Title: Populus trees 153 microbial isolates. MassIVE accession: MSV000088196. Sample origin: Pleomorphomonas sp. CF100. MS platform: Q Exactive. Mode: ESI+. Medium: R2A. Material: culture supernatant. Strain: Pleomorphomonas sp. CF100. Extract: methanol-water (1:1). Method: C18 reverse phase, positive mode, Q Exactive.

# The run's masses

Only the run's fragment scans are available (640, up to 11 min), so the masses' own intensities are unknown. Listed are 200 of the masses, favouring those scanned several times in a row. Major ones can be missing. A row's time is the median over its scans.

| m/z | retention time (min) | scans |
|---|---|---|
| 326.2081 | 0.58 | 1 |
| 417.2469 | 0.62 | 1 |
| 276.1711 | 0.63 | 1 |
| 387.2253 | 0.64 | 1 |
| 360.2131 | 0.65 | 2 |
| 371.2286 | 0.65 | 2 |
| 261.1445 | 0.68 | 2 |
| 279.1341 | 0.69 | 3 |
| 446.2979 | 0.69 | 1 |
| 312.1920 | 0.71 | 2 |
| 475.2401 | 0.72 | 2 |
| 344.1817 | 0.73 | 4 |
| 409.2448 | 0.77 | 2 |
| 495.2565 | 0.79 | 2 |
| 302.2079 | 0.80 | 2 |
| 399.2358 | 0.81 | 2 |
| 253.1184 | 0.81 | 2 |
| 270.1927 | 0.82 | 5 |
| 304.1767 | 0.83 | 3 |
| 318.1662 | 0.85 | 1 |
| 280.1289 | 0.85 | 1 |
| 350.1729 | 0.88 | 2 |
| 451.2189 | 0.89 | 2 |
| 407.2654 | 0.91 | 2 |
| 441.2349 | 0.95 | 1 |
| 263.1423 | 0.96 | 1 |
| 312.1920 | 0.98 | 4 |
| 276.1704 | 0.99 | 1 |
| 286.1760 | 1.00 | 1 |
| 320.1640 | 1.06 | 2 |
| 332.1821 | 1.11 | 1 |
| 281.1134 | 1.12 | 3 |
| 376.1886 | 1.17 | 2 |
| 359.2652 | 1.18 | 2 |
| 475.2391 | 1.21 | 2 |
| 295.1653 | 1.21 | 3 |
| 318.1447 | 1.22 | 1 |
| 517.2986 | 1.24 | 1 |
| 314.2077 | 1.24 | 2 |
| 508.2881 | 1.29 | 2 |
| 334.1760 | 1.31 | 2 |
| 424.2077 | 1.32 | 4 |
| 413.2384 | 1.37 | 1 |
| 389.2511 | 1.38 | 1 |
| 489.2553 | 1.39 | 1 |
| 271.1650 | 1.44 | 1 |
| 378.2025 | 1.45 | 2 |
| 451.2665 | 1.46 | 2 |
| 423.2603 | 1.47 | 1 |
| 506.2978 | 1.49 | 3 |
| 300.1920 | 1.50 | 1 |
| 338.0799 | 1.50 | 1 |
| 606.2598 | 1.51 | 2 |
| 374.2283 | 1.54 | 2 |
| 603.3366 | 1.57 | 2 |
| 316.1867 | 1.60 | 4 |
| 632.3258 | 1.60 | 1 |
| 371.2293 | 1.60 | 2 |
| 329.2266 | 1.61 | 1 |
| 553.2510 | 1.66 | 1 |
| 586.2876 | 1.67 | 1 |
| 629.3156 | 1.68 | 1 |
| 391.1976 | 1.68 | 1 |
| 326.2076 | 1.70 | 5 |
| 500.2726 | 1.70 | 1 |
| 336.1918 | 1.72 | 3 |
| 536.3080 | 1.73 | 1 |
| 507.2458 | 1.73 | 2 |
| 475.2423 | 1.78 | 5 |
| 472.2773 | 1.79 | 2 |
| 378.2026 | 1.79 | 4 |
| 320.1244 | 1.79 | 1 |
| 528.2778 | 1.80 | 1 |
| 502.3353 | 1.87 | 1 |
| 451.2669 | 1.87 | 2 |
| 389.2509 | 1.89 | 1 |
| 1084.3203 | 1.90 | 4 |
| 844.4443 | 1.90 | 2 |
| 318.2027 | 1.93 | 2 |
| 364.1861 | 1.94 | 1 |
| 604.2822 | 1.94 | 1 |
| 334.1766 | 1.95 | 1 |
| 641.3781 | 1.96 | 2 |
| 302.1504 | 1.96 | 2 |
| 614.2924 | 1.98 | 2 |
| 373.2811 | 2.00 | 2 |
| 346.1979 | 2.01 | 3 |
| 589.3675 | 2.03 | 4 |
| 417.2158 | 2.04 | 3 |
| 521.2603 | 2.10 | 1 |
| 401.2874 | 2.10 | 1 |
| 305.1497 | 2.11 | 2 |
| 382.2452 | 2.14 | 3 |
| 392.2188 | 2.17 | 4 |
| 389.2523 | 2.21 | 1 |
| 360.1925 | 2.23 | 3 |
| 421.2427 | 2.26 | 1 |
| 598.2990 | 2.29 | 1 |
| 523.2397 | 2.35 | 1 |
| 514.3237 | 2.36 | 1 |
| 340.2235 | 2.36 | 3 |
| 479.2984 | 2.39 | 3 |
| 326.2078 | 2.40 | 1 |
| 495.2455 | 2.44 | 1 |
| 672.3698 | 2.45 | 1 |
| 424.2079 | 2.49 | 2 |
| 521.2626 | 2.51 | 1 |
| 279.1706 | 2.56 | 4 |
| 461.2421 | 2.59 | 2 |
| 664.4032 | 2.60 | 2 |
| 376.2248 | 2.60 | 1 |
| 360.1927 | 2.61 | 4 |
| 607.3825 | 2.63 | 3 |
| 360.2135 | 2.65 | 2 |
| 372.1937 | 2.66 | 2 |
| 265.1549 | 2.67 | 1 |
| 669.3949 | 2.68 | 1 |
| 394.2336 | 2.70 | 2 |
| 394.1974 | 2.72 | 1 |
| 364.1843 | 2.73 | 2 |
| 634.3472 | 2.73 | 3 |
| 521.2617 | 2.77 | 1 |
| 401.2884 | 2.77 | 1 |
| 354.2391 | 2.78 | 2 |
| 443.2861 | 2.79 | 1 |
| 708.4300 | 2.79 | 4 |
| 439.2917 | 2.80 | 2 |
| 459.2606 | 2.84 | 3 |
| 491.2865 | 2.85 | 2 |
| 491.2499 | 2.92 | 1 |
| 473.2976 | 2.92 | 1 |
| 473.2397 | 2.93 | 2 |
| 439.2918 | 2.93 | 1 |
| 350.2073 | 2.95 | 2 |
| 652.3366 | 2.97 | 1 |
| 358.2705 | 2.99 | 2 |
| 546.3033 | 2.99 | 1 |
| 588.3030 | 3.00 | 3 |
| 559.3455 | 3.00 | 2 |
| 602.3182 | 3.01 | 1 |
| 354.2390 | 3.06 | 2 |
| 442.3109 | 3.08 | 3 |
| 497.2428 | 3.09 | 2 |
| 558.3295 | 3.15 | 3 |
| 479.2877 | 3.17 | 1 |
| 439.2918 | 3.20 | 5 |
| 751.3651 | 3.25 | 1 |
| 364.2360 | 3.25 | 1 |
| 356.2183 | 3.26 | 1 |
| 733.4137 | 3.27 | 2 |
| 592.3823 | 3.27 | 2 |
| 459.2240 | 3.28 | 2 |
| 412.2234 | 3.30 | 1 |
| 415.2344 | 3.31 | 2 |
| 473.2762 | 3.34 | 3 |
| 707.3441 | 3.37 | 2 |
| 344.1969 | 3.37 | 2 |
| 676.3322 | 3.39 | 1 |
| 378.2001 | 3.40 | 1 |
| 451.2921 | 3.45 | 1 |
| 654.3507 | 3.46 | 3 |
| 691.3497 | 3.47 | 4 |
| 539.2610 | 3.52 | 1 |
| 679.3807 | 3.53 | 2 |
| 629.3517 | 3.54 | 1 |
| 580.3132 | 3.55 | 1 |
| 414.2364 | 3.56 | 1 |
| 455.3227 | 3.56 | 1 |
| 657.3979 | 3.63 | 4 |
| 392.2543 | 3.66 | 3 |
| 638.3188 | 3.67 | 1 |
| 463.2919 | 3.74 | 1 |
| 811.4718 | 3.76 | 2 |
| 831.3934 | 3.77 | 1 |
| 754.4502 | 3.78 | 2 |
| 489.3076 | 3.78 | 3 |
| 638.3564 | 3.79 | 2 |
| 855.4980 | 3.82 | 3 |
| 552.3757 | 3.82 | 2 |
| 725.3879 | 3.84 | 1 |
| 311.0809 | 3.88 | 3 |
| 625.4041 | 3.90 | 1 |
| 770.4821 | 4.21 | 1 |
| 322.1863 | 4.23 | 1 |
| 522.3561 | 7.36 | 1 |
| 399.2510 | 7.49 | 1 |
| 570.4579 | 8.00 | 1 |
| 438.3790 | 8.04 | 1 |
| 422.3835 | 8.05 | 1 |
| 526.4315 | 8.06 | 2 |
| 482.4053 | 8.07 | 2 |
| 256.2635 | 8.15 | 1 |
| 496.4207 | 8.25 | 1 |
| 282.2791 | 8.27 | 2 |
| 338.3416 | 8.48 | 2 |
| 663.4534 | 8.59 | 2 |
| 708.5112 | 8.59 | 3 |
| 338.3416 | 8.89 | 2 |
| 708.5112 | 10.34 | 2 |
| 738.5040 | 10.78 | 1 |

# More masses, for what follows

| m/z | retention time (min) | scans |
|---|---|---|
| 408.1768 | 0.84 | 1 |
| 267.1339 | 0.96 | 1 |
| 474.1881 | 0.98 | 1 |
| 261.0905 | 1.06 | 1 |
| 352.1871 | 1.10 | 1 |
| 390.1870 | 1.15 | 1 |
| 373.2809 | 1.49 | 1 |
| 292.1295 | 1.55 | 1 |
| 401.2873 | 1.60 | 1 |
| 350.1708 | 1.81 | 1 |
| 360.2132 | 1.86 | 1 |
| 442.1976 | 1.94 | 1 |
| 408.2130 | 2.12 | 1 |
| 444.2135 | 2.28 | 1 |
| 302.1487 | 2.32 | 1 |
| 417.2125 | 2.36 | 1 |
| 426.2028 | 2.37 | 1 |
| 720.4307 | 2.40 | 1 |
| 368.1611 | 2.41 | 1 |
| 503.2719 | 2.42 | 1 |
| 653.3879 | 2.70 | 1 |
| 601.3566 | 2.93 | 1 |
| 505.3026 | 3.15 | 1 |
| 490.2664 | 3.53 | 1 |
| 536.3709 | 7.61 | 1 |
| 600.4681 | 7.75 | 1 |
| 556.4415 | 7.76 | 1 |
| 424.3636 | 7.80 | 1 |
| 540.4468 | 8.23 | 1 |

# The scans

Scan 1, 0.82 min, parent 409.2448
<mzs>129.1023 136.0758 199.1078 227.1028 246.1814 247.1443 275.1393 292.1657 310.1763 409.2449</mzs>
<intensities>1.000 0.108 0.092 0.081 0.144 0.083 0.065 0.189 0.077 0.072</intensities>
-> [M+H]+ of C20H32N4O5; a weak lead is Tyr-Lys-Val, CC(C)C(NC(=O)C(CCCCN)NC(=O)C(N)Cc1ccc(O)cc1)C(=O)O or something close to it.
Assigned peaks:
409.2449 C20H33N4O5+ precursor
310.1763 C15H24N3O4+
292.1657 C15H22N3O3+
275.1393 C15H19N2O3+
247.1443 C14H19N2O2+
246.1814 C11H24N3O3+
227.1028 C10H15N2O4+
199.1078 C9H15N2O3+

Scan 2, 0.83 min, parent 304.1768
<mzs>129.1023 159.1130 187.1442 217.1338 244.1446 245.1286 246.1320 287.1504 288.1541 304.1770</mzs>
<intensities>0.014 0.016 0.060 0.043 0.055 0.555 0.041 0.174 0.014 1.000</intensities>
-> [M+H]+ of C15H21N5O2; a weak lead is N=C(N)NCCCC1NC(=O)C(Cc2ccccc2)NC1=O or something close to it. Likely class: Carboxylic acids and derivatives.
Assigned peaks:
304.1770 C15H22N5O2+ precursor
287.1504 C15H19N4O2+
245.1286 C14H17N2O2+
244.1446 C14H18N3O+
217.1338 C13H17N2O+
187.1442 C9H19N2O2+

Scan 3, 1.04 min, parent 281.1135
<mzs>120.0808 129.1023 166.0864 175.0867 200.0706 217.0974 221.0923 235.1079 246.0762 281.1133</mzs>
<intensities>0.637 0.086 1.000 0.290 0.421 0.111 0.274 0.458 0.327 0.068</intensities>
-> [M+H]+ of Asp-Phe (C13H16N2O5); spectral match. NC(CC(=O)O)C(=O)NC(Cc1ccccc1)C(=O)O.
Assigned peaks:
281.1133 C13H17N2O5+ precursor
246.0762 C13H12NO4+
235.1079 C12H15N2O3+
221.0923 C11H13N2O3+
217.0974 C12H13N2O2+
200.0706 C12H10NO2+
175.0867 C10H11N2O+
166.0864 C9H12NO2+

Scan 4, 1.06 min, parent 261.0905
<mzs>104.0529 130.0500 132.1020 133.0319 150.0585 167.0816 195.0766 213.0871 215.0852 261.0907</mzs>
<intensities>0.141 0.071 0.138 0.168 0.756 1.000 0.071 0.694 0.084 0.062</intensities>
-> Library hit: PyroGlu-Met; C10H16N2O4S; [M+H]+; CSCCC(NC(=O)C1CCC(=O)N1)C(=O)O.
Assigned peaks:
261.0907 C10H17N2O4S+ precursor
215.0852 C9H15N2O2S+
213.0871 C9H13N2O4+
195.0766 C9H11N2O3+
167.0816 C8H11N2O2+
150.0585 C5H12NO2S+
133.0319 C5H9O2S+
132.1020 C6H14NO2+
130.0500 C5H8NO3+
104.0529 C4H10NS+

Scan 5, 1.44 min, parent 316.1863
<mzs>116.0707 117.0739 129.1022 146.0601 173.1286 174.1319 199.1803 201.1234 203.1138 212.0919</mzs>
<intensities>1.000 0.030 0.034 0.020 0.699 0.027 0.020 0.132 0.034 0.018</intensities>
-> [M+H]+ of C14H25N3O5; a weak lead is Leu-Ser-Pro, CC(C)CC(N)C(=O)NC(CO)C(=O)N1CCCC1C(=O)O or something close to it.
Assigned peaks:
201.1234 C9H17N2O3+
173.1286 C8H17N2O2+
116.0707 C5H10NO2+

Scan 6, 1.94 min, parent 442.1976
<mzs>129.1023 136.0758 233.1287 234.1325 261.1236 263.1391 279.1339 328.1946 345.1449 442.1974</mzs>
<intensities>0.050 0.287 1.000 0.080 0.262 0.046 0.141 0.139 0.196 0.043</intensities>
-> [M+H]+ of C23H27N3O6; a weak lead is Pro-Tyr-Tyr, O=C(O)C(Cc1ccc(O)cc1)NC(=O)C(Cc1ccc(O)cc1)NC(=O)C1CCCN1 or something close to it. Likely class: Polypeptides.
Structure candidates for C23H27N3O6 [M+H]+, most likely first:
Pro-Tyr-Tyr, O=C(O)C(Cc1ccc(O)cc1)NC(=O)C(Cc1ccc(O)cc1)NC(=O)C1CCCN1, p=38%
something else, p=62%
Assigned peaks:
442.1974 C23H28N3O6+ precursor
345.1449 C18H21N2O5+
279.1339 C14H19N2O4+
263.1391 C14H19N2O3+
261.1236 C14H17N2O3+
233.1287 C13H17N2O2+

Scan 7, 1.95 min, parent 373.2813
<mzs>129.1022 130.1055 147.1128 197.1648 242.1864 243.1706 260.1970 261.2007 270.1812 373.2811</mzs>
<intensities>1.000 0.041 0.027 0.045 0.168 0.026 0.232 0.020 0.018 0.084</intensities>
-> [M+H]+ of C18H36N4O4; a weak lead is Lys-Ile-Leu, CCC(C)C(NC(=O)C(N)CCCCN)C(=O)NC(CC(C)C)C(=O)O or something close to it. Likely class: Polypeptides.
Assigned peaks:
373.2811 C18H37N4O4+ precursor
260.1970 C12H26N3O3+
242.1864 C12H24N3O2+
197.1648 C11H21N2O+

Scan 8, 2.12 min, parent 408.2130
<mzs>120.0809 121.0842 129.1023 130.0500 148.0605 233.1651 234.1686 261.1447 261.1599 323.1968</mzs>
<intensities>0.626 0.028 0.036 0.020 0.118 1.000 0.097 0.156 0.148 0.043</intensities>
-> [M+H]+ of C20H29N3O6; a weak lead is Phe-Leu-Glu, CC(C)CC(NC(=O)C(N)Cc1ccccc1)C(=O)NC(CCC(=O)O)C(=O)O or something close to it. Likely class: Polypeptides.
Structure candidates for C20H29N3O6 [M+H]+, most likely first:
Phe-Leu-Glu, CC(C)CC(NC(=O)C(N)Cc1ccccc1)C(=O)NC(CCC(=O)O)C(=O)O, p=16%
Phe-Ile-Glu, CCC(C)C(NC(=O)C(N)Cc1ccccc1)C(=O)NC(CCC(=O)O)C(=O)O, p=11%
Ile-Phe-Glu, CCC(C)C(N)C(=O)NC(Cc1ccccc1)C(=O)NC(CCC(=O)O)C(=O)O, p=3%
something else, p=70%
Assigned peaks:
323.1968 C17H27N2O4+
261.1599 C15H21N2O2+
261.1447 C11H21N2O5+
233.1651 C14H21N2O+
148.0605 C5H10NO4+

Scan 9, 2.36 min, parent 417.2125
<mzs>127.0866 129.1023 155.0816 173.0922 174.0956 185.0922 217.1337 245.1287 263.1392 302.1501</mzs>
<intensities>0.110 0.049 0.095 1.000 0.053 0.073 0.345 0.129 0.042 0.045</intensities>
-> [M+H]+ of C21H28N4O5; a weak lead is O=C(O)CNC(=O)C1CCCN1C(=O)C(Cc1ccccc1)NC(=O)C1CCCN1 or something close to it.
Assigned peaks:
302.1501 C16H20N3O3+
263.1392 C14H19N2O3+
245.1287 C14H17N2O2+
217.1337 C13H17N2O+
185.0922 C8H13N2O3+
173.0922 C7H13N2O3+
155.0816 C7H11N2O2+
127.0866 C6H11N2O+

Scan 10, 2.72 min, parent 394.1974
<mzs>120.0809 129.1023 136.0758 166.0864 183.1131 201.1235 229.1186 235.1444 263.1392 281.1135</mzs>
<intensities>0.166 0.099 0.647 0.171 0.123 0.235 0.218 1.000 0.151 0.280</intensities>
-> [M+H]+ of C19H27N3O6; a weak lead is Leu-Asp-Phe, CC(C)CC(N)C(=O)NC(CC(=O)O)C(=O)NC(Cc1ccccc1)C(=O)O or something close to it.
Assigned peaks:
281.1135 C13H17N2O5+
263.1392 C14H19N2O3+
235.1444 C13H19N2O2+
229.1186 C10H17N2O4+
201.1235 C9H17N2O3+
183.1131 C9H15N2O2+
166.0864 C9H12NO2+

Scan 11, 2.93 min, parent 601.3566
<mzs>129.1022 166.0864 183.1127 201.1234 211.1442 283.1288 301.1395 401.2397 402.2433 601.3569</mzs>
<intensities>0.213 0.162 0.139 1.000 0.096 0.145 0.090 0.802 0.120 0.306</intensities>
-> [M+H]+ of C27H48N6O9. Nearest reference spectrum deferrioxamine E, O=C1CCC(=O)N(O)CCCCCNC(=O)CCC(=O)N(O)CCCCCNC(=O)CCC(=O)N(O)CCCCCN1; the fit is partial, so an isomer is as likely. Compound class: Phenylpropanoids and polyketides / Macrolactams.
Assigned peaks:
601.3569 C27H49N6O9+ precursor
401.2397 C18H33N4O6+
301.1395 C13H21N2O6+
283.1288 C13H19N2O5+
201.1234 C9H17N2O3+
183.1127 C9H15N2O2+
166.0864 C9H12NO2+

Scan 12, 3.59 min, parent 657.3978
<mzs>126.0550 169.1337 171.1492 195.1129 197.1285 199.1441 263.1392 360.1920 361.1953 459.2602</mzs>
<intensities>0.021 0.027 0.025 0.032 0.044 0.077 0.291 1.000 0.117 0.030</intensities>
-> [M+H]+ of C34H52N6O7; probably CC(C)C(N)C(=O)NC(C(=O)NC(C(=O)N1CCCC1C(=O)N1CCCC1C(=O)NC(Cc1ccccc1)C(=O)O)C(C)C)C(C)C or a near isomer. Likely class: Polypeptides.
Assigned peaks:
360.1920 C19H26N3O4+
263.1392 C14H19N2O3+
199.1441 C10H19N2O2+
197.1285 C10H17N2O2+

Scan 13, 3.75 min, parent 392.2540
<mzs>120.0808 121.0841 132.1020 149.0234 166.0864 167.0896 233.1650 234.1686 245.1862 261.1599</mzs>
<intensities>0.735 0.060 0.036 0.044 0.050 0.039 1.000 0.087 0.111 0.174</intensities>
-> [M+H]+ of C21H33N3O4; a weak lead is Phe-Leu-Leu, CC(C)CC(NC(=O)C(CC(C)C)NC(=O)C(N)Cc1ccccc1)C(=O)O or something close to it. Likely class: Polypeptides.
Structure candidates for C21H33N3O4 [M+H]+, most likely first:
Phe-Leu-Leu, CC(C)CC(NC(=O)C(CC(C)C)NC(=O)C(N)Cc1ccccc1)C(=O)O, p=34%
Phe-Leu-Ile, CCC(C)C(NC(=O)C(CC(C)C)NC(=O)C(N)Cc1ccccc1)C(=O)O, p=14%
Phe-Ile-Leu, CCC(C)C(NC(=O)C(N)Cc1ccccc1)C(=O)NC(CC(C)C)C(=O)O, p=8%
Phe-Ile-Ile, CCC(C)C(NC(=O)C(NC(=O)C(N)Cc1ccccc1)C(C)CC)C(=O)O, p=5%
something else, p=39%
Assigned peaks:
261.1599 C15H21N2O2+
245.1862 C12H25N2O3+
233.1650 C14H21N2O+
166.0864 C9H12NO2+
149.0234 C8H5O3+

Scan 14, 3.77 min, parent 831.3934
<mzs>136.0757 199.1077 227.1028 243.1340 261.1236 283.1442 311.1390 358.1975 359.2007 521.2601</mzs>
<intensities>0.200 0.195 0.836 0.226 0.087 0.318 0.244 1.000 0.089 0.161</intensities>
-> [M+H]+ of C43H54N6O11; a weak lead is CC(C)CC(NC(=O)C(CCC(=O)O)NC(=O)C1CCCN1C(=O)C(Cc1ccc(O)cc1)NC(=O)C(Cc1ccccc1)NC(=O)C(N)Cc1ccc(O)cc1)C(=O)O or something close to it. Likely class: Polypeptides.
Structure candidates for C43H54N6O11 [M+H]+, most likely first:
CC(C)CC(NC(=O)C(CCC(=O)O)NC(=O)C1CCCN1C(=O)C(Cc1ccc(O)cc1)NC(=O)C(Cc1ccccc1)NC(=O)C(N)Cc1ccc(O)cc1)C(=O)O, p=38%
something else, p=62%
Assigned peaks:
521.2601 C25H37N4O8+
358.1975 C16H28N3O6+
311.1390 C18H19N2O3+
283.1442 C17H19N2O2+
261.1236 C14H17N2O3+
243.1340 C11H19N2O4+
227.1028 C10H15N2O4+
199.1077 C9H15N2O3+

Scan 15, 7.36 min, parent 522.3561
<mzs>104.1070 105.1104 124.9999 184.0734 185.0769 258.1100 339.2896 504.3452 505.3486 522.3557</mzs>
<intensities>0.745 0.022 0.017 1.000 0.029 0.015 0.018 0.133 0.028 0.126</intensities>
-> lysophosphatidylcholine; LPC 18:1; C26H52NO7P; [M+H]+.
Assigned peaks:
522.3557 C26H53NO7P+ precursor
504.3452 C26H51NO6P+
184.0734 C5H15NO4P+
104.1070 C5H14NO+

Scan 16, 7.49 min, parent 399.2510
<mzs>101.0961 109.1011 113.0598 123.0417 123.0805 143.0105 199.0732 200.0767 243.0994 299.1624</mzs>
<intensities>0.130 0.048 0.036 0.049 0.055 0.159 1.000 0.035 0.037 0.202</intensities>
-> [M+H]+ of C18H39O7P. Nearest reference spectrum Tri(butoxyethyl)phosphate, CCCCOCCOP(=O)(OCCOCCCC)OCCOCCCC; the fit is partial, so an isomer is as likely. Belongs to Organic acids and derivatives > Organic phosphoric acids and derivatives.
Assigned peaks:
299.1624 C12H28O6P+
243.0994 C8H20O6P+
199.0732 C6H16O5P+
143.0105 C2H8O5P+

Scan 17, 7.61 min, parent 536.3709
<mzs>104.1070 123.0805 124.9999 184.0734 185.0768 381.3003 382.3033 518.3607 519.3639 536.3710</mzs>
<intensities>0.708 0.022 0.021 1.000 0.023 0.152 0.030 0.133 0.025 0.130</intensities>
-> LPC 19:1, C27H54NO7P, [M+H]+; lysophosphatidylcholine by its class-specific fragments. The chain is known only by its carbons and double bonds.
Assigned peaks:
536.3710 C27H55NO7P+ precursor
518.3607 C27H53NO6P+
381.3003 C23H41O4+
184.0734 C5H15NO4P+
104.1070 C5H14NO+

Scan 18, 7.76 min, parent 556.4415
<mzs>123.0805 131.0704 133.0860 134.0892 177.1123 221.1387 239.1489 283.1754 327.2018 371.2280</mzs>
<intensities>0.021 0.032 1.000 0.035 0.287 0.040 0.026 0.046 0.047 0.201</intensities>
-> [M+NH4]+ of C28H58O9; a weak lead is Octaethylene glycol monododecyl ether, CCCCCCCCCCCCOCCOCCOCCOCCOCCOCCOCCOCCO or something close to it. Likely class: Organooxygen compounds.
Assigned peaks:
371.2280 C16H35O9+
327.2018 C14H31O8+
283.1754 C12H27O7+
221.1387 C10H21O5+
177.1123 C8H17O4+
133.0860 C6H13O3+

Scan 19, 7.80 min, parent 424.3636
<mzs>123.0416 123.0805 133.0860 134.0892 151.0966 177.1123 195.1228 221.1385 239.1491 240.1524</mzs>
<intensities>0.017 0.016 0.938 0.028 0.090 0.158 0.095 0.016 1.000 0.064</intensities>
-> [M+NH4]+ of C22H46O6; probably Laureth-5, CCCCCCCCCCCCOCCOCCOCCOCCOCCO or a near isomer. Likely class: Organooxygen compounds.
Structure candidates for C22H46O6 [M+NH4]+, most likely first:
Laureth-5, CCCCCCCCCCCCOCCOCCOCCOCCOCCO, p=44%
CCCCCCCCCCC(C)OCCOCCOCCOCCOCCO, p=17%
CCCCCCCCCC(CC)OCCOCCOCCOCCOCCO, p=4%
CCCCCCCC(CCCC)OCCOCCOCCOCCOCCO, p=3%
something else, p=32%
Assigned peaks:
239.1491 C10H23O6+
195.1228 C8H19O5+
151.0966 C6H15O4+

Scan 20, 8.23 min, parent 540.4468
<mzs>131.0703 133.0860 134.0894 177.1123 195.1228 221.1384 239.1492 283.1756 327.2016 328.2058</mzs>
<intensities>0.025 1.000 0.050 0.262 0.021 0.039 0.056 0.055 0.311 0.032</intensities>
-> [M+NH4]+ of C28H58O8; a weak lead is CCCCCCCCCCCCCCOCCOCCOCCOCCOCCOCCOCCO or something close to it. Likely class: Organooxygen compounds.
Assigned peaks:
327.2016 C14H31O8+
283.1756 C12H27O7+
239.1492 C10H23O6+

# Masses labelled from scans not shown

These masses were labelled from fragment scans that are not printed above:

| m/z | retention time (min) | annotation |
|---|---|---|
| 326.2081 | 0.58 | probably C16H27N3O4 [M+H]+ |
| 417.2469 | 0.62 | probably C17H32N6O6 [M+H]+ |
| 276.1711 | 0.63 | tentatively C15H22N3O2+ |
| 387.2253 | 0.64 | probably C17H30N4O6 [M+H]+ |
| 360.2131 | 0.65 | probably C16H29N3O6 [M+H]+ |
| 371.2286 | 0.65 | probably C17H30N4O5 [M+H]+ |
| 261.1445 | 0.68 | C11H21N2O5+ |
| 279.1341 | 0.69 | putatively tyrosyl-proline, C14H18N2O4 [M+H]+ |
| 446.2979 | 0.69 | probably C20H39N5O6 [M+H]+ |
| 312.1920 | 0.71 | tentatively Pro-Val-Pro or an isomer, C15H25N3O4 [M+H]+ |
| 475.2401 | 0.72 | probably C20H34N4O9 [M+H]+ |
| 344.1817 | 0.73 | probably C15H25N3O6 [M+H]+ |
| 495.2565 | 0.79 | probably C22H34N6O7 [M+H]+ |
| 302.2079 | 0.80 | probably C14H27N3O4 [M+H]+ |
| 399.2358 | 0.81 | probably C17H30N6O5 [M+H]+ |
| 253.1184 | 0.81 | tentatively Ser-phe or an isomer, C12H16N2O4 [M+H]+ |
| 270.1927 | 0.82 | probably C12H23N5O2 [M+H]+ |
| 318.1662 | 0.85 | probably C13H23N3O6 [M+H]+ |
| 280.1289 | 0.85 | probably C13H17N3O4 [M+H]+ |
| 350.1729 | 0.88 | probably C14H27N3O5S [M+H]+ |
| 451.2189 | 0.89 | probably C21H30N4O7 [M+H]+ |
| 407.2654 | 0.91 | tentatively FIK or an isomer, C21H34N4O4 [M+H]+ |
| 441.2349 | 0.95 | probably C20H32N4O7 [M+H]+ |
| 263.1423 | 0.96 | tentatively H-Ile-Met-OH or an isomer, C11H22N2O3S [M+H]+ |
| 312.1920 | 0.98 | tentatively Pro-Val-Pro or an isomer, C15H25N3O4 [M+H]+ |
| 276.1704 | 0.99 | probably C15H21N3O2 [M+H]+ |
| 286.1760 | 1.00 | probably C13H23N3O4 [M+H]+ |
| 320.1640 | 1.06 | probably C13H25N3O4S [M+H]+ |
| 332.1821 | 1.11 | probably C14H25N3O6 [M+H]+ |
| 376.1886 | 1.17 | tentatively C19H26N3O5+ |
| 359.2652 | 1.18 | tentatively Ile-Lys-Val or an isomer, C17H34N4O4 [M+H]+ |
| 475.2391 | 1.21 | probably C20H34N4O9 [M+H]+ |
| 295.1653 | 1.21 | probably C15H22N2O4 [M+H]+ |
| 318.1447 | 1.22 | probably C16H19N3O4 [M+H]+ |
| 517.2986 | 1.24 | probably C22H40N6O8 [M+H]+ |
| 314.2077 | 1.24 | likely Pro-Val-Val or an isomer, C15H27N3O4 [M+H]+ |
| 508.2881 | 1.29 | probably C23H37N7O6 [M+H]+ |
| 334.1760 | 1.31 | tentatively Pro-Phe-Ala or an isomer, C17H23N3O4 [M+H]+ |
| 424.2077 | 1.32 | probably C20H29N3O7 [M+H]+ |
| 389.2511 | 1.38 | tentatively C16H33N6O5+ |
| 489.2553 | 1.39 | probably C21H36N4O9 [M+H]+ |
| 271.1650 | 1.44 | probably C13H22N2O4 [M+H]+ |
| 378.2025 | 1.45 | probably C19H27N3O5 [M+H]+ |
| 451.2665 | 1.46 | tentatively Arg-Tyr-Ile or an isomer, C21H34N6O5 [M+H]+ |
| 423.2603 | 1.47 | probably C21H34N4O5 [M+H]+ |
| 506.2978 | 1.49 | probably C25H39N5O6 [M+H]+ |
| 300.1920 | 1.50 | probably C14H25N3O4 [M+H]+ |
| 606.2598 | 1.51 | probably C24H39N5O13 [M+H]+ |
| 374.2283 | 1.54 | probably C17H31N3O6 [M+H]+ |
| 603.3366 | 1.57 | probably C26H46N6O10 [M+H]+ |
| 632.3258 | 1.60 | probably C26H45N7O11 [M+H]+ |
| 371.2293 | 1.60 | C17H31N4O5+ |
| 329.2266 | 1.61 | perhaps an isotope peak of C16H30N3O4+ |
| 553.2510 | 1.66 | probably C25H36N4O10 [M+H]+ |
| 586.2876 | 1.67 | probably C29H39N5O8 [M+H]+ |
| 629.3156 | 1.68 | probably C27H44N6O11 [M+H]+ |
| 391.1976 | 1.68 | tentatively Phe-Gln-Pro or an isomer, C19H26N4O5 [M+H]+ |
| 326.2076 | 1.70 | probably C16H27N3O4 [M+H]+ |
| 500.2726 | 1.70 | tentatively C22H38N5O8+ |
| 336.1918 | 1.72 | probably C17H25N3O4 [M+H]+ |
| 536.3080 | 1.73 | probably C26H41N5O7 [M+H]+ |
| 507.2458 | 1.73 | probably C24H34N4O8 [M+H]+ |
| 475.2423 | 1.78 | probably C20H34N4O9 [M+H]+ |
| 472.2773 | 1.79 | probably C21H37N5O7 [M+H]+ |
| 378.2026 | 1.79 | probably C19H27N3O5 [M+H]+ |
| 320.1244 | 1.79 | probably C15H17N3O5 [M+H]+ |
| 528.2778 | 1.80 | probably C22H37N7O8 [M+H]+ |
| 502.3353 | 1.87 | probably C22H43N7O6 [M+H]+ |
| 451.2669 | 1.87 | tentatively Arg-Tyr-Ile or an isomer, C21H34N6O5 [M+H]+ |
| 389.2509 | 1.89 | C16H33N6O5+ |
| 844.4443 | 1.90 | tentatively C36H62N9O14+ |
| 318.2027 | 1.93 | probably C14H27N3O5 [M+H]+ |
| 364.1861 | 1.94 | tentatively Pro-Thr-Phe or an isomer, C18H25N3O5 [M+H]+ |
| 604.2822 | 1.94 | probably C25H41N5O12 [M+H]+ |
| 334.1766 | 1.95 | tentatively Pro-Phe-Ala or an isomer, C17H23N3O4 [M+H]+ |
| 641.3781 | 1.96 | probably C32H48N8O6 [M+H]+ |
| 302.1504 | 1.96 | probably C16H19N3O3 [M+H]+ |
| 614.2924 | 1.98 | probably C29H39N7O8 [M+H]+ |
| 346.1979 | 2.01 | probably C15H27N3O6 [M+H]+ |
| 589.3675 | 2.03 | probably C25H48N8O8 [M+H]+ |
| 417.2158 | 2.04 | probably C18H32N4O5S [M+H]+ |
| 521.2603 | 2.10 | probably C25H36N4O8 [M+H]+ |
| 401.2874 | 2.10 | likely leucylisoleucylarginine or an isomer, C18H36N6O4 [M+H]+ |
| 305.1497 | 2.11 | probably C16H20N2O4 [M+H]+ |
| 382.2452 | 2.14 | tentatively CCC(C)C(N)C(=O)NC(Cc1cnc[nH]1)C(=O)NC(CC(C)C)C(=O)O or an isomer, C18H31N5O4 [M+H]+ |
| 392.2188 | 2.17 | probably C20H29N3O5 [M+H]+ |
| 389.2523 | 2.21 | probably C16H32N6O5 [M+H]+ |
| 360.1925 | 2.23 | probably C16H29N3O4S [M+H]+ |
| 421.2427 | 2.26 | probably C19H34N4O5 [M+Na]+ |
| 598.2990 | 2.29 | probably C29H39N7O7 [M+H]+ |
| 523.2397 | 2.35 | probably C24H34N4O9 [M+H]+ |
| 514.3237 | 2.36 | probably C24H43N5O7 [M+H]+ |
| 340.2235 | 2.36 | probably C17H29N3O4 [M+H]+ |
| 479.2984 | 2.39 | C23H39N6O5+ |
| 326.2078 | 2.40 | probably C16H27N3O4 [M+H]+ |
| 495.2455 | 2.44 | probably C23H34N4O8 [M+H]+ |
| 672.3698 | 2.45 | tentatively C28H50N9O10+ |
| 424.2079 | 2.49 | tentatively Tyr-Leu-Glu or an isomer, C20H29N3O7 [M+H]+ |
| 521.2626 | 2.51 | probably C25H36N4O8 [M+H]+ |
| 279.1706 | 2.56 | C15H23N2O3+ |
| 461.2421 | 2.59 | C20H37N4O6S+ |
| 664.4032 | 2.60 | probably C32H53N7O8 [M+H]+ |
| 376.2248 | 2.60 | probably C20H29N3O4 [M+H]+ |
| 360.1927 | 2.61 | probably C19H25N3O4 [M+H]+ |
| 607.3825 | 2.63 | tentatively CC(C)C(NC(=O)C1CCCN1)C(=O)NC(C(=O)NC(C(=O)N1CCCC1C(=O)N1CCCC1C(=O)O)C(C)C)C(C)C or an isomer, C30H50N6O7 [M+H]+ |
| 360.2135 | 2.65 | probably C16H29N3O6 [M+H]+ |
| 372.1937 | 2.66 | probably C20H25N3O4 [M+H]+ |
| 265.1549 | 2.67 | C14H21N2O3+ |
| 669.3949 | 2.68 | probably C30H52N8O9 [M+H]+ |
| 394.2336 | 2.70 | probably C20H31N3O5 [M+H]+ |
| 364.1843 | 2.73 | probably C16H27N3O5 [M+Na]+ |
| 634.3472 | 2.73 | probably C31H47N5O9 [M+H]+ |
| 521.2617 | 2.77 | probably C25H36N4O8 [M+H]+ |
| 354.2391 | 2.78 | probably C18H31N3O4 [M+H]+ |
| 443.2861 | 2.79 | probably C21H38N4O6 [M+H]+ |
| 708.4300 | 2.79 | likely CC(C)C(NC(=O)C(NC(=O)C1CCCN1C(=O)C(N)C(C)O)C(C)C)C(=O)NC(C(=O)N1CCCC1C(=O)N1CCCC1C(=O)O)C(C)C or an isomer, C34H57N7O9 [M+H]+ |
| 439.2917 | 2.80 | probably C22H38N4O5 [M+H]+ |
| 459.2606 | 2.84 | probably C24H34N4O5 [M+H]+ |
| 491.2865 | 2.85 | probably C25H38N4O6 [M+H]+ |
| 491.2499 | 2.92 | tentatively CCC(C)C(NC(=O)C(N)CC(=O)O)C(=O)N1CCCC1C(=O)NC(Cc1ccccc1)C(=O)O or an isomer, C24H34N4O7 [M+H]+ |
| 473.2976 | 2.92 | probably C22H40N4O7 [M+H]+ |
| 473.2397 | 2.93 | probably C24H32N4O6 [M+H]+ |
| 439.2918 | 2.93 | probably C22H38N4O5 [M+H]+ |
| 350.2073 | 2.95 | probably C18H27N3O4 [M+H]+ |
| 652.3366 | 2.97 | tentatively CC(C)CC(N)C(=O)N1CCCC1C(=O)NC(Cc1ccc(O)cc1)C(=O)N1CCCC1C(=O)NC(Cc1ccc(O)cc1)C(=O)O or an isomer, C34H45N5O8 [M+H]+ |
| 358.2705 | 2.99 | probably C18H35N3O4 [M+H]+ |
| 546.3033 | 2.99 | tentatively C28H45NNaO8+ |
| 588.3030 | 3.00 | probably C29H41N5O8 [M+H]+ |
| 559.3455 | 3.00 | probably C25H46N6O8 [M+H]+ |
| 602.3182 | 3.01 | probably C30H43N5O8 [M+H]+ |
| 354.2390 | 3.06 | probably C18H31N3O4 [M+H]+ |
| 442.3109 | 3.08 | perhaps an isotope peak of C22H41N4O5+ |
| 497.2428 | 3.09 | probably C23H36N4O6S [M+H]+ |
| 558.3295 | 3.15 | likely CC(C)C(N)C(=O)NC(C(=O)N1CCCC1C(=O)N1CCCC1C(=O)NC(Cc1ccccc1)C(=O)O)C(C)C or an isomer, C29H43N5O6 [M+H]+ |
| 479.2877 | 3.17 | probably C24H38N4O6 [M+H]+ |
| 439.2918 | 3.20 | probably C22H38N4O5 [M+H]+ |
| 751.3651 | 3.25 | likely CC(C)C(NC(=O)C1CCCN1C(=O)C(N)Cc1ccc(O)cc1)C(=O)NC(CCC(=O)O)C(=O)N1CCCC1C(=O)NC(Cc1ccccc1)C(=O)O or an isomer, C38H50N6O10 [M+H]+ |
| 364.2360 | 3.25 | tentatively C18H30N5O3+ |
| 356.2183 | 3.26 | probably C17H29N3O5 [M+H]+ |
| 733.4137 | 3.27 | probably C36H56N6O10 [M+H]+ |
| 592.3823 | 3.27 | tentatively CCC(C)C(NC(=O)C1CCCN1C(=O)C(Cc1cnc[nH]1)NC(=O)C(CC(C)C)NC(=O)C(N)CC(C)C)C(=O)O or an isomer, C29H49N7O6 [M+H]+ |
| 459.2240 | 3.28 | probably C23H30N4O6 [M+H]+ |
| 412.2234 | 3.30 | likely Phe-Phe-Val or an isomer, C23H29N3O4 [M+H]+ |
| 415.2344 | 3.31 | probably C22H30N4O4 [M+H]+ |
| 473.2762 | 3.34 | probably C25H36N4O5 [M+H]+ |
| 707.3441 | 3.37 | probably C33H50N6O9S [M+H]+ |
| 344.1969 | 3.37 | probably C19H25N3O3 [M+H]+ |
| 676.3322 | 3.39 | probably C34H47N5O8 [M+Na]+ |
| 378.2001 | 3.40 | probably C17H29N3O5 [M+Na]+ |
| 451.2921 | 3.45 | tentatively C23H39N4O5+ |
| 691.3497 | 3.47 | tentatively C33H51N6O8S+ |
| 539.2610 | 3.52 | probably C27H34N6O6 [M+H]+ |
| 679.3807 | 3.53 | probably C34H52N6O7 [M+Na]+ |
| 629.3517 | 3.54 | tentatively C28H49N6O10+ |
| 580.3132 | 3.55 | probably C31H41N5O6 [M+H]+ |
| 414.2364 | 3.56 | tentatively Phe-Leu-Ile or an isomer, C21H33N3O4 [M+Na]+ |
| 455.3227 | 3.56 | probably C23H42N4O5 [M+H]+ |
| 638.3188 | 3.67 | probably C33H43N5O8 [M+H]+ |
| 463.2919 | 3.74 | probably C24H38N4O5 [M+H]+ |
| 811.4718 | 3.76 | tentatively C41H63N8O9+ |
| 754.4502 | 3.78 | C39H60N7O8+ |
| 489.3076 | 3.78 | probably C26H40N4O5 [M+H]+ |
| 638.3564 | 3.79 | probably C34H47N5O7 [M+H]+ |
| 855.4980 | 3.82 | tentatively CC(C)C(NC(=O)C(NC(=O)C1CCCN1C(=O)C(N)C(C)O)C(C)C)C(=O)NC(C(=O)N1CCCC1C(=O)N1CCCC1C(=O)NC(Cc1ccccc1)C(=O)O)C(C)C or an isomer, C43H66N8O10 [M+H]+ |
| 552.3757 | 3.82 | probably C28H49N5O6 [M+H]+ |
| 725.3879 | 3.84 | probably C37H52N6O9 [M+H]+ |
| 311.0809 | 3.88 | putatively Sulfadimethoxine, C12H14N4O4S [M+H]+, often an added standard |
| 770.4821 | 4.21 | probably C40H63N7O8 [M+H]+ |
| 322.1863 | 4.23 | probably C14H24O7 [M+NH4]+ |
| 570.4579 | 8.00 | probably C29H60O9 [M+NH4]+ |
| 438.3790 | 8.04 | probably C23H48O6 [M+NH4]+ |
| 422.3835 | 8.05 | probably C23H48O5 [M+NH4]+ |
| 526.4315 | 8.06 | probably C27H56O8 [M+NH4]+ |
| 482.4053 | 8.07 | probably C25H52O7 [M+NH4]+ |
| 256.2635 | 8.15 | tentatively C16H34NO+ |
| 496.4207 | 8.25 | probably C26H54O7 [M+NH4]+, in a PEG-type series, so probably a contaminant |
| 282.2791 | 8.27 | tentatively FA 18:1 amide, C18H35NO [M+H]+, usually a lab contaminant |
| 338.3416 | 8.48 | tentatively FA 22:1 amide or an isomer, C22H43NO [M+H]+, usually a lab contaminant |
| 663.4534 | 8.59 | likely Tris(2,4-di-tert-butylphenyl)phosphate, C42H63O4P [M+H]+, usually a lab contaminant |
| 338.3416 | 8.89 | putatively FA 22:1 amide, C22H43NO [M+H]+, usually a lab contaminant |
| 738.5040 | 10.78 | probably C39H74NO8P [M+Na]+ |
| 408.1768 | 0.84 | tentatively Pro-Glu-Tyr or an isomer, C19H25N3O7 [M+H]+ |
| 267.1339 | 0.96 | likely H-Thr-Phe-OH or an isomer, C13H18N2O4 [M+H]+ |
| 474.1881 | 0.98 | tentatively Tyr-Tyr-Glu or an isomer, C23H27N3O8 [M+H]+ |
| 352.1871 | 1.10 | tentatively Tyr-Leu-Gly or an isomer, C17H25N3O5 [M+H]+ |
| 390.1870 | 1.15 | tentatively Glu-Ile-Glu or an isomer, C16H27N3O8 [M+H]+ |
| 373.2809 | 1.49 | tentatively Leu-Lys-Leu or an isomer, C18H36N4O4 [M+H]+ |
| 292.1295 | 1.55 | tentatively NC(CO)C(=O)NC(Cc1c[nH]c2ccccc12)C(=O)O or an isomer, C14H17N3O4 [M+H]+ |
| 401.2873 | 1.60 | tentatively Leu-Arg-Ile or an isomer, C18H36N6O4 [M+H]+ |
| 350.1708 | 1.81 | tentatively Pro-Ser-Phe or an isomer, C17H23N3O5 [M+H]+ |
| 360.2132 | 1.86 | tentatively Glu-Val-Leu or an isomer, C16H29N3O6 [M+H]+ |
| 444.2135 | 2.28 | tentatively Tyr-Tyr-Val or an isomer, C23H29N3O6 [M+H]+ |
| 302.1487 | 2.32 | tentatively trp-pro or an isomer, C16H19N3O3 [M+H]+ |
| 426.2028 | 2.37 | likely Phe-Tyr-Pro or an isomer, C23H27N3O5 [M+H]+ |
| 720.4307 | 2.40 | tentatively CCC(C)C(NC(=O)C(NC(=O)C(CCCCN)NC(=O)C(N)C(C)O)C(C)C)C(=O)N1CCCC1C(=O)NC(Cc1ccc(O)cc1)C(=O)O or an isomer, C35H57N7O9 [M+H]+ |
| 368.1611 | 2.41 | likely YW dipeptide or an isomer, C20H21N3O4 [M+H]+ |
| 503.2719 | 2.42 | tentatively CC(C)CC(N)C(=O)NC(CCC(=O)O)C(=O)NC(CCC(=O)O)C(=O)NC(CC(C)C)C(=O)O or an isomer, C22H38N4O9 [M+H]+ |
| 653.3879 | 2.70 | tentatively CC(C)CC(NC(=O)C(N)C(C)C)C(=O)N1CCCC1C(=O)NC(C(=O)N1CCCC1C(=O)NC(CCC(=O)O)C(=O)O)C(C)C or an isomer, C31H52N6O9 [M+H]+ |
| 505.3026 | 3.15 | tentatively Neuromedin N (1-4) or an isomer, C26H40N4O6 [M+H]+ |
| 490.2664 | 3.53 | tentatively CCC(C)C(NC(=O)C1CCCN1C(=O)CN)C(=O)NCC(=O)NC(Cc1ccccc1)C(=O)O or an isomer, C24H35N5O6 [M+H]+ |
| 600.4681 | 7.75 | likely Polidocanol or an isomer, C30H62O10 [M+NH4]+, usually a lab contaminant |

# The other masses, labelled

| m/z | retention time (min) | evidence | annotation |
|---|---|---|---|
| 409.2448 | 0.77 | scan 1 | tentatively Tyr-Lys-Val or an isomer, C20H32N4O5 [M+H]+ |
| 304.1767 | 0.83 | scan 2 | tentatively N=C(N)NCCCC1NC(=O)C(Cc2ccccc2)NC1=O or an isomer, C15H21N5O2 [M+H]+ |
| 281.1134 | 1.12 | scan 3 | putatively Asp-Phe, C13H16N2O5 [M+H]+ |
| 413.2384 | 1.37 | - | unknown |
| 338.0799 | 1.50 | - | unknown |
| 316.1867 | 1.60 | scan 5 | tentatively Leu-Ser-Pro or an isomer, C14H25N3O5 [M+H]+ |
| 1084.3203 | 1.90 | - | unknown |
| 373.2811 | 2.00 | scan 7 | tentatively Lys-Ile-Leu or an isomer, C18H36N4O4 [M+H]+ |
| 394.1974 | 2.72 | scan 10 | tentatively Leu-Asp-Phe or an isomer, C19H27N3O6 [M+H]+ |
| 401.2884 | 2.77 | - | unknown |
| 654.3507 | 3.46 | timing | probably [M+H]+ of the molecule that gives 676.3322 (C34H47N5O8) |
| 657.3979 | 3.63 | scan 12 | likely CC(C)C(N)C(=O)NC(C(=O)NC(C(=O)N1CCCC1C(=O)N1CCCC1C(=O)NC(Cc1ccccc1)C(=O)O)C(C)C)C(C)C or an isomer, C34H52N6O7 [M+H]+ |
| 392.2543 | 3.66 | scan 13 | tentatively Phe-Leu-Leu or an isomer, C21H33N3O4 [M+H]+ |
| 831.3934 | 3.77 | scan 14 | tentatively CC(C)CC(NC(=O)C(CCC(=O)O)NC(=O)C1CCCN1C(=O)C(Cc1ccc(O)cc1)NC(=O)C(Cc1ccccc1)NC(=O)C(N)Cc1ccc(O)cc1)C(=O)O or an isomer, C43H54N6O11 [M+H]+ |
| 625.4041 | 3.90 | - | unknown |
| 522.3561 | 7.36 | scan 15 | LPC 18:1, C26H52NO7P [M+H]+ |
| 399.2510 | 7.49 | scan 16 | tentatively Tri(butoxyethyl)phosphate or an isomer, C18H39O7P [M+H]+, usually a lab contaminant |
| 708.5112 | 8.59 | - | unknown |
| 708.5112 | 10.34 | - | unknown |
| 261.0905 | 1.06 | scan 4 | putatively PyroGlu-Met, C10H16N2O4S [M+H]+ |
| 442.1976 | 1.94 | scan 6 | tentatively Pro-Tyr-Tyr or an isomer, C23H27N3O6 [M+H]+ |
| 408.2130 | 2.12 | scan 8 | tentatively Phe-Leu-Glu or an isomer, C20H29N3O6 [M+H]+ |
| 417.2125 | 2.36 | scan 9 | tentatively O=C(O)CNC(=O)C1CCCN1C(=O)C(Cc1ccccc1)NC(=O)C1CCCN1 or an isomer, C21H28N4O5 [M+H]+ |
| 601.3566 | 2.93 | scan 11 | tentatively deferrioxamine E or an isomer, C27H48N6O9 [M+H]+ |
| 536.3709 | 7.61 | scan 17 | LPC 19:1, C27H54NO7P [M+H]+ |
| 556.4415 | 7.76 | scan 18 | tentatively Octaethylene glycol monododecyl ether or an isomer, C28H58O9 [M+NH4]+, usually a lab contaminant |
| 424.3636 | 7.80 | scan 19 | likely Laureth-5 or an isomer, C22H46O6 [M+NH4]+, usually a lab contaminant |
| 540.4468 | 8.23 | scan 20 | tentatively CCCCCCCCCCCCCCOCCOCCOCCOCCOCCOCCOCCO or an isomer, C28H58O8 [M+NH4]+, usually a lab contaminant |

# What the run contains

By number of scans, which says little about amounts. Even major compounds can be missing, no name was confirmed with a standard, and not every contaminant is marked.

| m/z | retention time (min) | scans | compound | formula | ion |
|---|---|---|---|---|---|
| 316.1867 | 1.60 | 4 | tentatively Leu-Ser-Pro or an isomer | C14H25N3O5 | [M+H]+ |
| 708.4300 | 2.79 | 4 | likely CC(C)C(NC(=O)C(NC(=O)C1CCCN1C(=O)C(N)C(C)O)C(C)C)C(=O)NC(C(=O)N1CCCC1C(=O)N1CCCC1C(=O)O)C(C)C or an isomer | C34H57N7O9 | [M+H]+ |
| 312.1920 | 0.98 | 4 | tentatively Pro-Val-Pro or an isomer | C15H25N3O4 | [M+H]+ |
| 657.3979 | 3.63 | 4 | likely CC(C)C(N)C(=O)NC(C(=O)NC(C(=O)N1CCCC1C(=O)N1CCCC1C(=O)NC(Cc1ccccc1)C(=O)O)C(C)C)C(C)C or an isomer | C34H52N6O7 | [M+H]+ |
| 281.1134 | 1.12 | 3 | putatively Asp-Phe | C13H16N2O5 | [M+H]+ |
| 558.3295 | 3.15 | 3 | likely CC(C)C(N)C(=O)NC(C(=O)N1CCCC1C(=O)N1CCCC1C(=O)NC(Cc1ccccc1)C(=O)O)C(C)C or an isomer | C29H43N5O6 | [M+H]+ |
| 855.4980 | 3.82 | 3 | tentatively CC(C)C(NC(=O)C(NC(=O)C1CCCN1C(=O)C(N)C(C)O)C(C)C)C(=O)NC(C(=O)N1CCCC1C(=O)N1CCCC1C(=O)NC(Cc1ccccc1)C(=O)O)C(C)C or an isomer | C43H66N8O10 | [M+H]+ |
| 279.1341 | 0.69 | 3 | putatively tyrosyl-proline | C14H18N2O4 | [M+H]+ |
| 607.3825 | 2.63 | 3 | tentatively CC(C)C(NC(=O)C1CCCN1)C(=O)NC(C(=O)NC(C(=O)N1CCCC1C(=O)N1CCCC1C(=O)O)C(C)C)C(C)C or an isomer | C30H50N6O7 | [M+H]+ |
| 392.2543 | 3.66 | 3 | tentatively Phe-Leu-Leu or an isomer | C21H33N3O4 | [M+H]+ |
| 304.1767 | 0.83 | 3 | tentatively N=C(N)NCCCC1NC(=O)C(Cc2ccccc2)NC1=O or an isomer | C15H21N5O2 | [M+H]+ |
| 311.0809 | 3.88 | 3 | putatively Sulfadimethoxine, often an added standard | C12H14N4O4S | [M+H]+ |
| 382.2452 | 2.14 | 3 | tentatively CCC(C)C(N)C(=O)NC(Cc1cnc[nH]1)C(=O)NC(CC(C)C)C(=O)O or an isomer | C18H31N5O4 | [M+H]+ |
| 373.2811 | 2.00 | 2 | tentatively Lys-Ile-Leu or an isomer | C18H36N4O4 | [M+H]+ |
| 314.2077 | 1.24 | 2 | likely Pro-Val-Val or an isomer | C15H27N3O4 | [M+H]+ |
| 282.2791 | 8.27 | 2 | tentatively FA 18:1 amide, usually a lab contaminant | C18H35NO | [M+H]+ |
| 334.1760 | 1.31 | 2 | tentatively Pro-Phe-Ala or an isomer | C17H23N3O4 | [M+H]+ |
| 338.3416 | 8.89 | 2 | putatively FA 22:1 amide, usually a lab contaminant | C22H43NO | [M+H]+ |
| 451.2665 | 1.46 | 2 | tentatively Arg-Tyr-Ile or an isomer | C21H34N6O5 | [M+H]+ |
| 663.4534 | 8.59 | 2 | likely Tris(2,4-di-tert-butylphenyl)phosphate, usually a lab contaminant | C42H63O4P | [M+H]+ |
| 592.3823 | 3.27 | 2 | tentatively CCC(C)C(NC(=O)C1CCCN1C(=O)C(Cc1cnc[nH]1)NC(=O)C(CC(C)C)NC(=O)C(N)CC(C)C)C(=O)O or an isomer | C29H49N7O6 | [M+H]+ |
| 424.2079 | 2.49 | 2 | tentatively Tyr-Leu-Glu or an isomer | C20H29N3O7 | [M+H]+ |
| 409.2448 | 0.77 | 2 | tentatively Tyr-Lys-Val or an isomer | C20H32N4O5 | [M+H]+ |
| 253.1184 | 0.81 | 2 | tentatively Ser-phe or an isomer | C12H16N2O4 | [M+H]+ |
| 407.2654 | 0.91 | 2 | tentatively FIK or an isomer | C21H34N4O4 | [M+H]+ |
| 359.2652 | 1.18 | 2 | tentatively Ile-Lys-Val or an isomer | C17H34N4O4 | [M+H]+ |
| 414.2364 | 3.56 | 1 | tentatively Phe-Leu-Ile or an isomer | C21H33N3O4 | [M+Na]+ |
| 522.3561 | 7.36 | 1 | LPC 18:1 | C26H52NO7P | [M+H]+ |
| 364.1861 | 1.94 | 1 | tentatively Pro-Thr-Phe or an isomer | C18H25N3O5 | [M+H]+ |
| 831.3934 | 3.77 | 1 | tentatively CC(C)CC(NC(=O)C(CCC(=O)O)NC(=O)C1CCCN1C(=O)C(Cc1ccc(O)cc1)NC(=O)C(Cc1ccccc1)NC(=O)C(N)Cc1ccc(O)cc1)C(=O)O or an isomer | C43H54N6O11 | [M+H]+ |
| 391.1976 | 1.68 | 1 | tentatively Phe-Gln-Pro or an isomer | C19H26N4O5 | [M+H]+ |
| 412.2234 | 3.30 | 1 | likely Phe-Phe-Val or an isomer | C23H29N3O4 | [M+H]+ |
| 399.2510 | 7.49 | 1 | tentatively Tri(butoxyethyl)phosphate or an isomer, usually a lab contaminant | C18H39O7P | [M+H]+ |
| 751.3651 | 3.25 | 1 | likely CC(C)C(NC(=O)C1CCCN1C(=O)C(N)Cc1ccc(O)cc1)C(=O)NC(CCC(=O)O)C(=O)N1CCCC1C(=O)NC(Cc1ccccc1)C(=O)O or an isomer | C38H50N6O10 | [M+H]+ |
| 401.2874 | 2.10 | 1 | likely leucylisoleucylarginine or an isomer | C18H36N6O4 | [M+H]+ |
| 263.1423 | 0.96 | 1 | tentatively H-Ile-Met-OH or an isomer | C11H22N2O3S | [M+H]+ |
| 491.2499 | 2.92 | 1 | tentatively CCC(C)C(NC(=O)C(N)CC(=O)O)C(=O)N1CCCC1C(=O)NC(Cc1ccccc1)C(=O)O or an isomer | C24H34N4O7 | [M+H]+ |
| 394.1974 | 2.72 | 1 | tentatively Leu-Asp-Phe or an isomer | C19H27N3O6 | [M+H]+ |
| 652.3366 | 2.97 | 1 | tentatively CC(C)CC(N)C(=O)N1CCCC1C(=O)NC(Cc1ccc(O)cc1)C(=O)N1CCCC1C(=O)NC(Cc1ccc(O)cc1)C(=O)O or an isomer | C34H45N5O8 | [M+H]+ |
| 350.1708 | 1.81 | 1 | tentatively Pro-Ser-Phe or an isomer | C17H23N3O5 | [M+H]+ |
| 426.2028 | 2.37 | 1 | likely Phe-Tyr-Pro or an isomer | C23H27N3O5 | [M+H]+ |
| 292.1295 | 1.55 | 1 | tentatively NC(CO)C(=O)NC(Cc1c[nH]c2ccccc12)C(=O)O or an isomer | C14H17N3O4 | [M+H]+ |
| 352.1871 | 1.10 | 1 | tentatively Tyr-Leu-Gly or an isomer | C17H25N3O5 | [M+H]+ |
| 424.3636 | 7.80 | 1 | likely Laureth-5 or an isomer, usually a lab contaminant | C22H46O6 | [M+NH4]+ |
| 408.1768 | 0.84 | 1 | tentatively Pro-Glu-Tyr or an isomer | C19H25N3O7 | [M+H]+ |
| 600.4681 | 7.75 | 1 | likely Polidocanol or an isomer, usually a lab contaminant | C30H62O10 | [M+NH4]+ |
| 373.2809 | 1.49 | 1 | tentatively Leu-Lys-Leu or an isomer | C18H36N4O4 | [M+H]+ |
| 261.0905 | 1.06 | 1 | putatively PyroGlu-Met | C10H16N2O4S | [M+H]+ |
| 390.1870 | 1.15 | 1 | tentatively Glu-Ile-Glu or an isomer | C16H27N3O8 | [M+H]+ |
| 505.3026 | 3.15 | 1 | tentatively Neuromedin N (1-4) or an isomer | C26H40N4O6 | [M+H]+ |
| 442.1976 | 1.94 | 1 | tentatively Pro-Tyr-Tyr or an isomer | C23H27N3O6 | [M+H]+ |
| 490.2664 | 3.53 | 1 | tentatively CCC(C)C(NC(=O)C1CCCN1C(=O)CN)C(=O)NCC(=O)NC(Cc1ccccc1)C(=O)O or an isomer | C24H35N5O6 | [M+H]+ |
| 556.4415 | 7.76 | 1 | tentatively Octaethylene glycol monododecyl ether or an isomer, usually a lab contaminant | C28H58O9 | [M+NH4]+ |
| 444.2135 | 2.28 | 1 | tentatively Tyr-Tyr-Val or an isomer | C23H29N3O6 | [M+H]+ |
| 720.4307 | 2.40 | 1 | tentatively CCC(C)C(NC(=O)C(NC(=O)C(CCCCN)NC(=O)C(N)C(C)O)C(C)C)C(=O)N1CCCC1C(=O)NC(Cc1ccc(O)cc1)C(=O)O or an isomer | C35H57N7O9 | [M+H]+ |
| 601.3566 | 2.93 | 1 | tentatively deferrioxamine E or an isomer | C27H48N6O9 | [M+H]+ |
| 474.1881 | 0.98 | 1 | tentatively Tyr-Tyr-Glu or an isomer | C23H27N3O8 | [M+H]+ |
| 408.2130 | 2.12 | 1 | tentatively Phe-Leu-Glu or an isomer | C20H29N3O6 | [M+H]+ |
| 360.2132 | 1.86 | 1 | tentatively Glu-Val-Leu or an isomer | C16H29N3O6 | [M+H]+ |
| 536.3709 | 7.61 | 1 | LPC 19:1 | C27H54NO7P | [M+H]+ |
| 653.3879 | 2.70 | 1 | tentatively CC(C)CC(NC(=O)C(N)C(C)C)C(=O)N1CCCC1C(=O)NC(C(=O)N1CCCC1C(=O)NC(CCC(=O)O)C(=O)O)C(C)C or an isomer | C31H52N6O9 | [M+H]+ |
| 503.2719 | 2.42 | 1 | tentatively CC(C)CC(N)C(=O)NC(CCC(=O)O)C(=O)NC(CCC(=O)O)C(=O)NC(CC(C)C)C(=O)O or an isomer | C22H38N4O9 | [M+H]+ |
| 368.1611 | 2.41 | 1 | likely YW dipeptide or an isomer | C20H21N3O4 | [M+H]+ |
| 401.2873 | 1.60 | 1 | tentatively Leu-Arg-Ile or an isomer | C18H36N6O4 | [M+H]+ |
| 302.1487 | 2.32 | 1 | tentatively trp-pro or an isomer | C16H19N3O3 | [M+H]+ |
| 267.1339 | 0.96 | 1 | likely H-Thr-Phe-OH or an isomer | C13H18N2O4 | [M+H]+ |
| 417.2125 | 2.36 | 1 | tentatively O=C(O)CNC(=O)C1CCCN1C(=O)C(Cc1ccccc1)NC(=O)C1CCCN1 or an isomer | C21H28N4O5 | [M+H]+ |
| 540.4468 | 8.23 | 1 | tentatively CCCCCCCCCCCCCCOCCOCCOCCOCCOCCOCCOCCO or an isomer, usually a lab contaminant | C28H58O8 | [M+NH4]+ |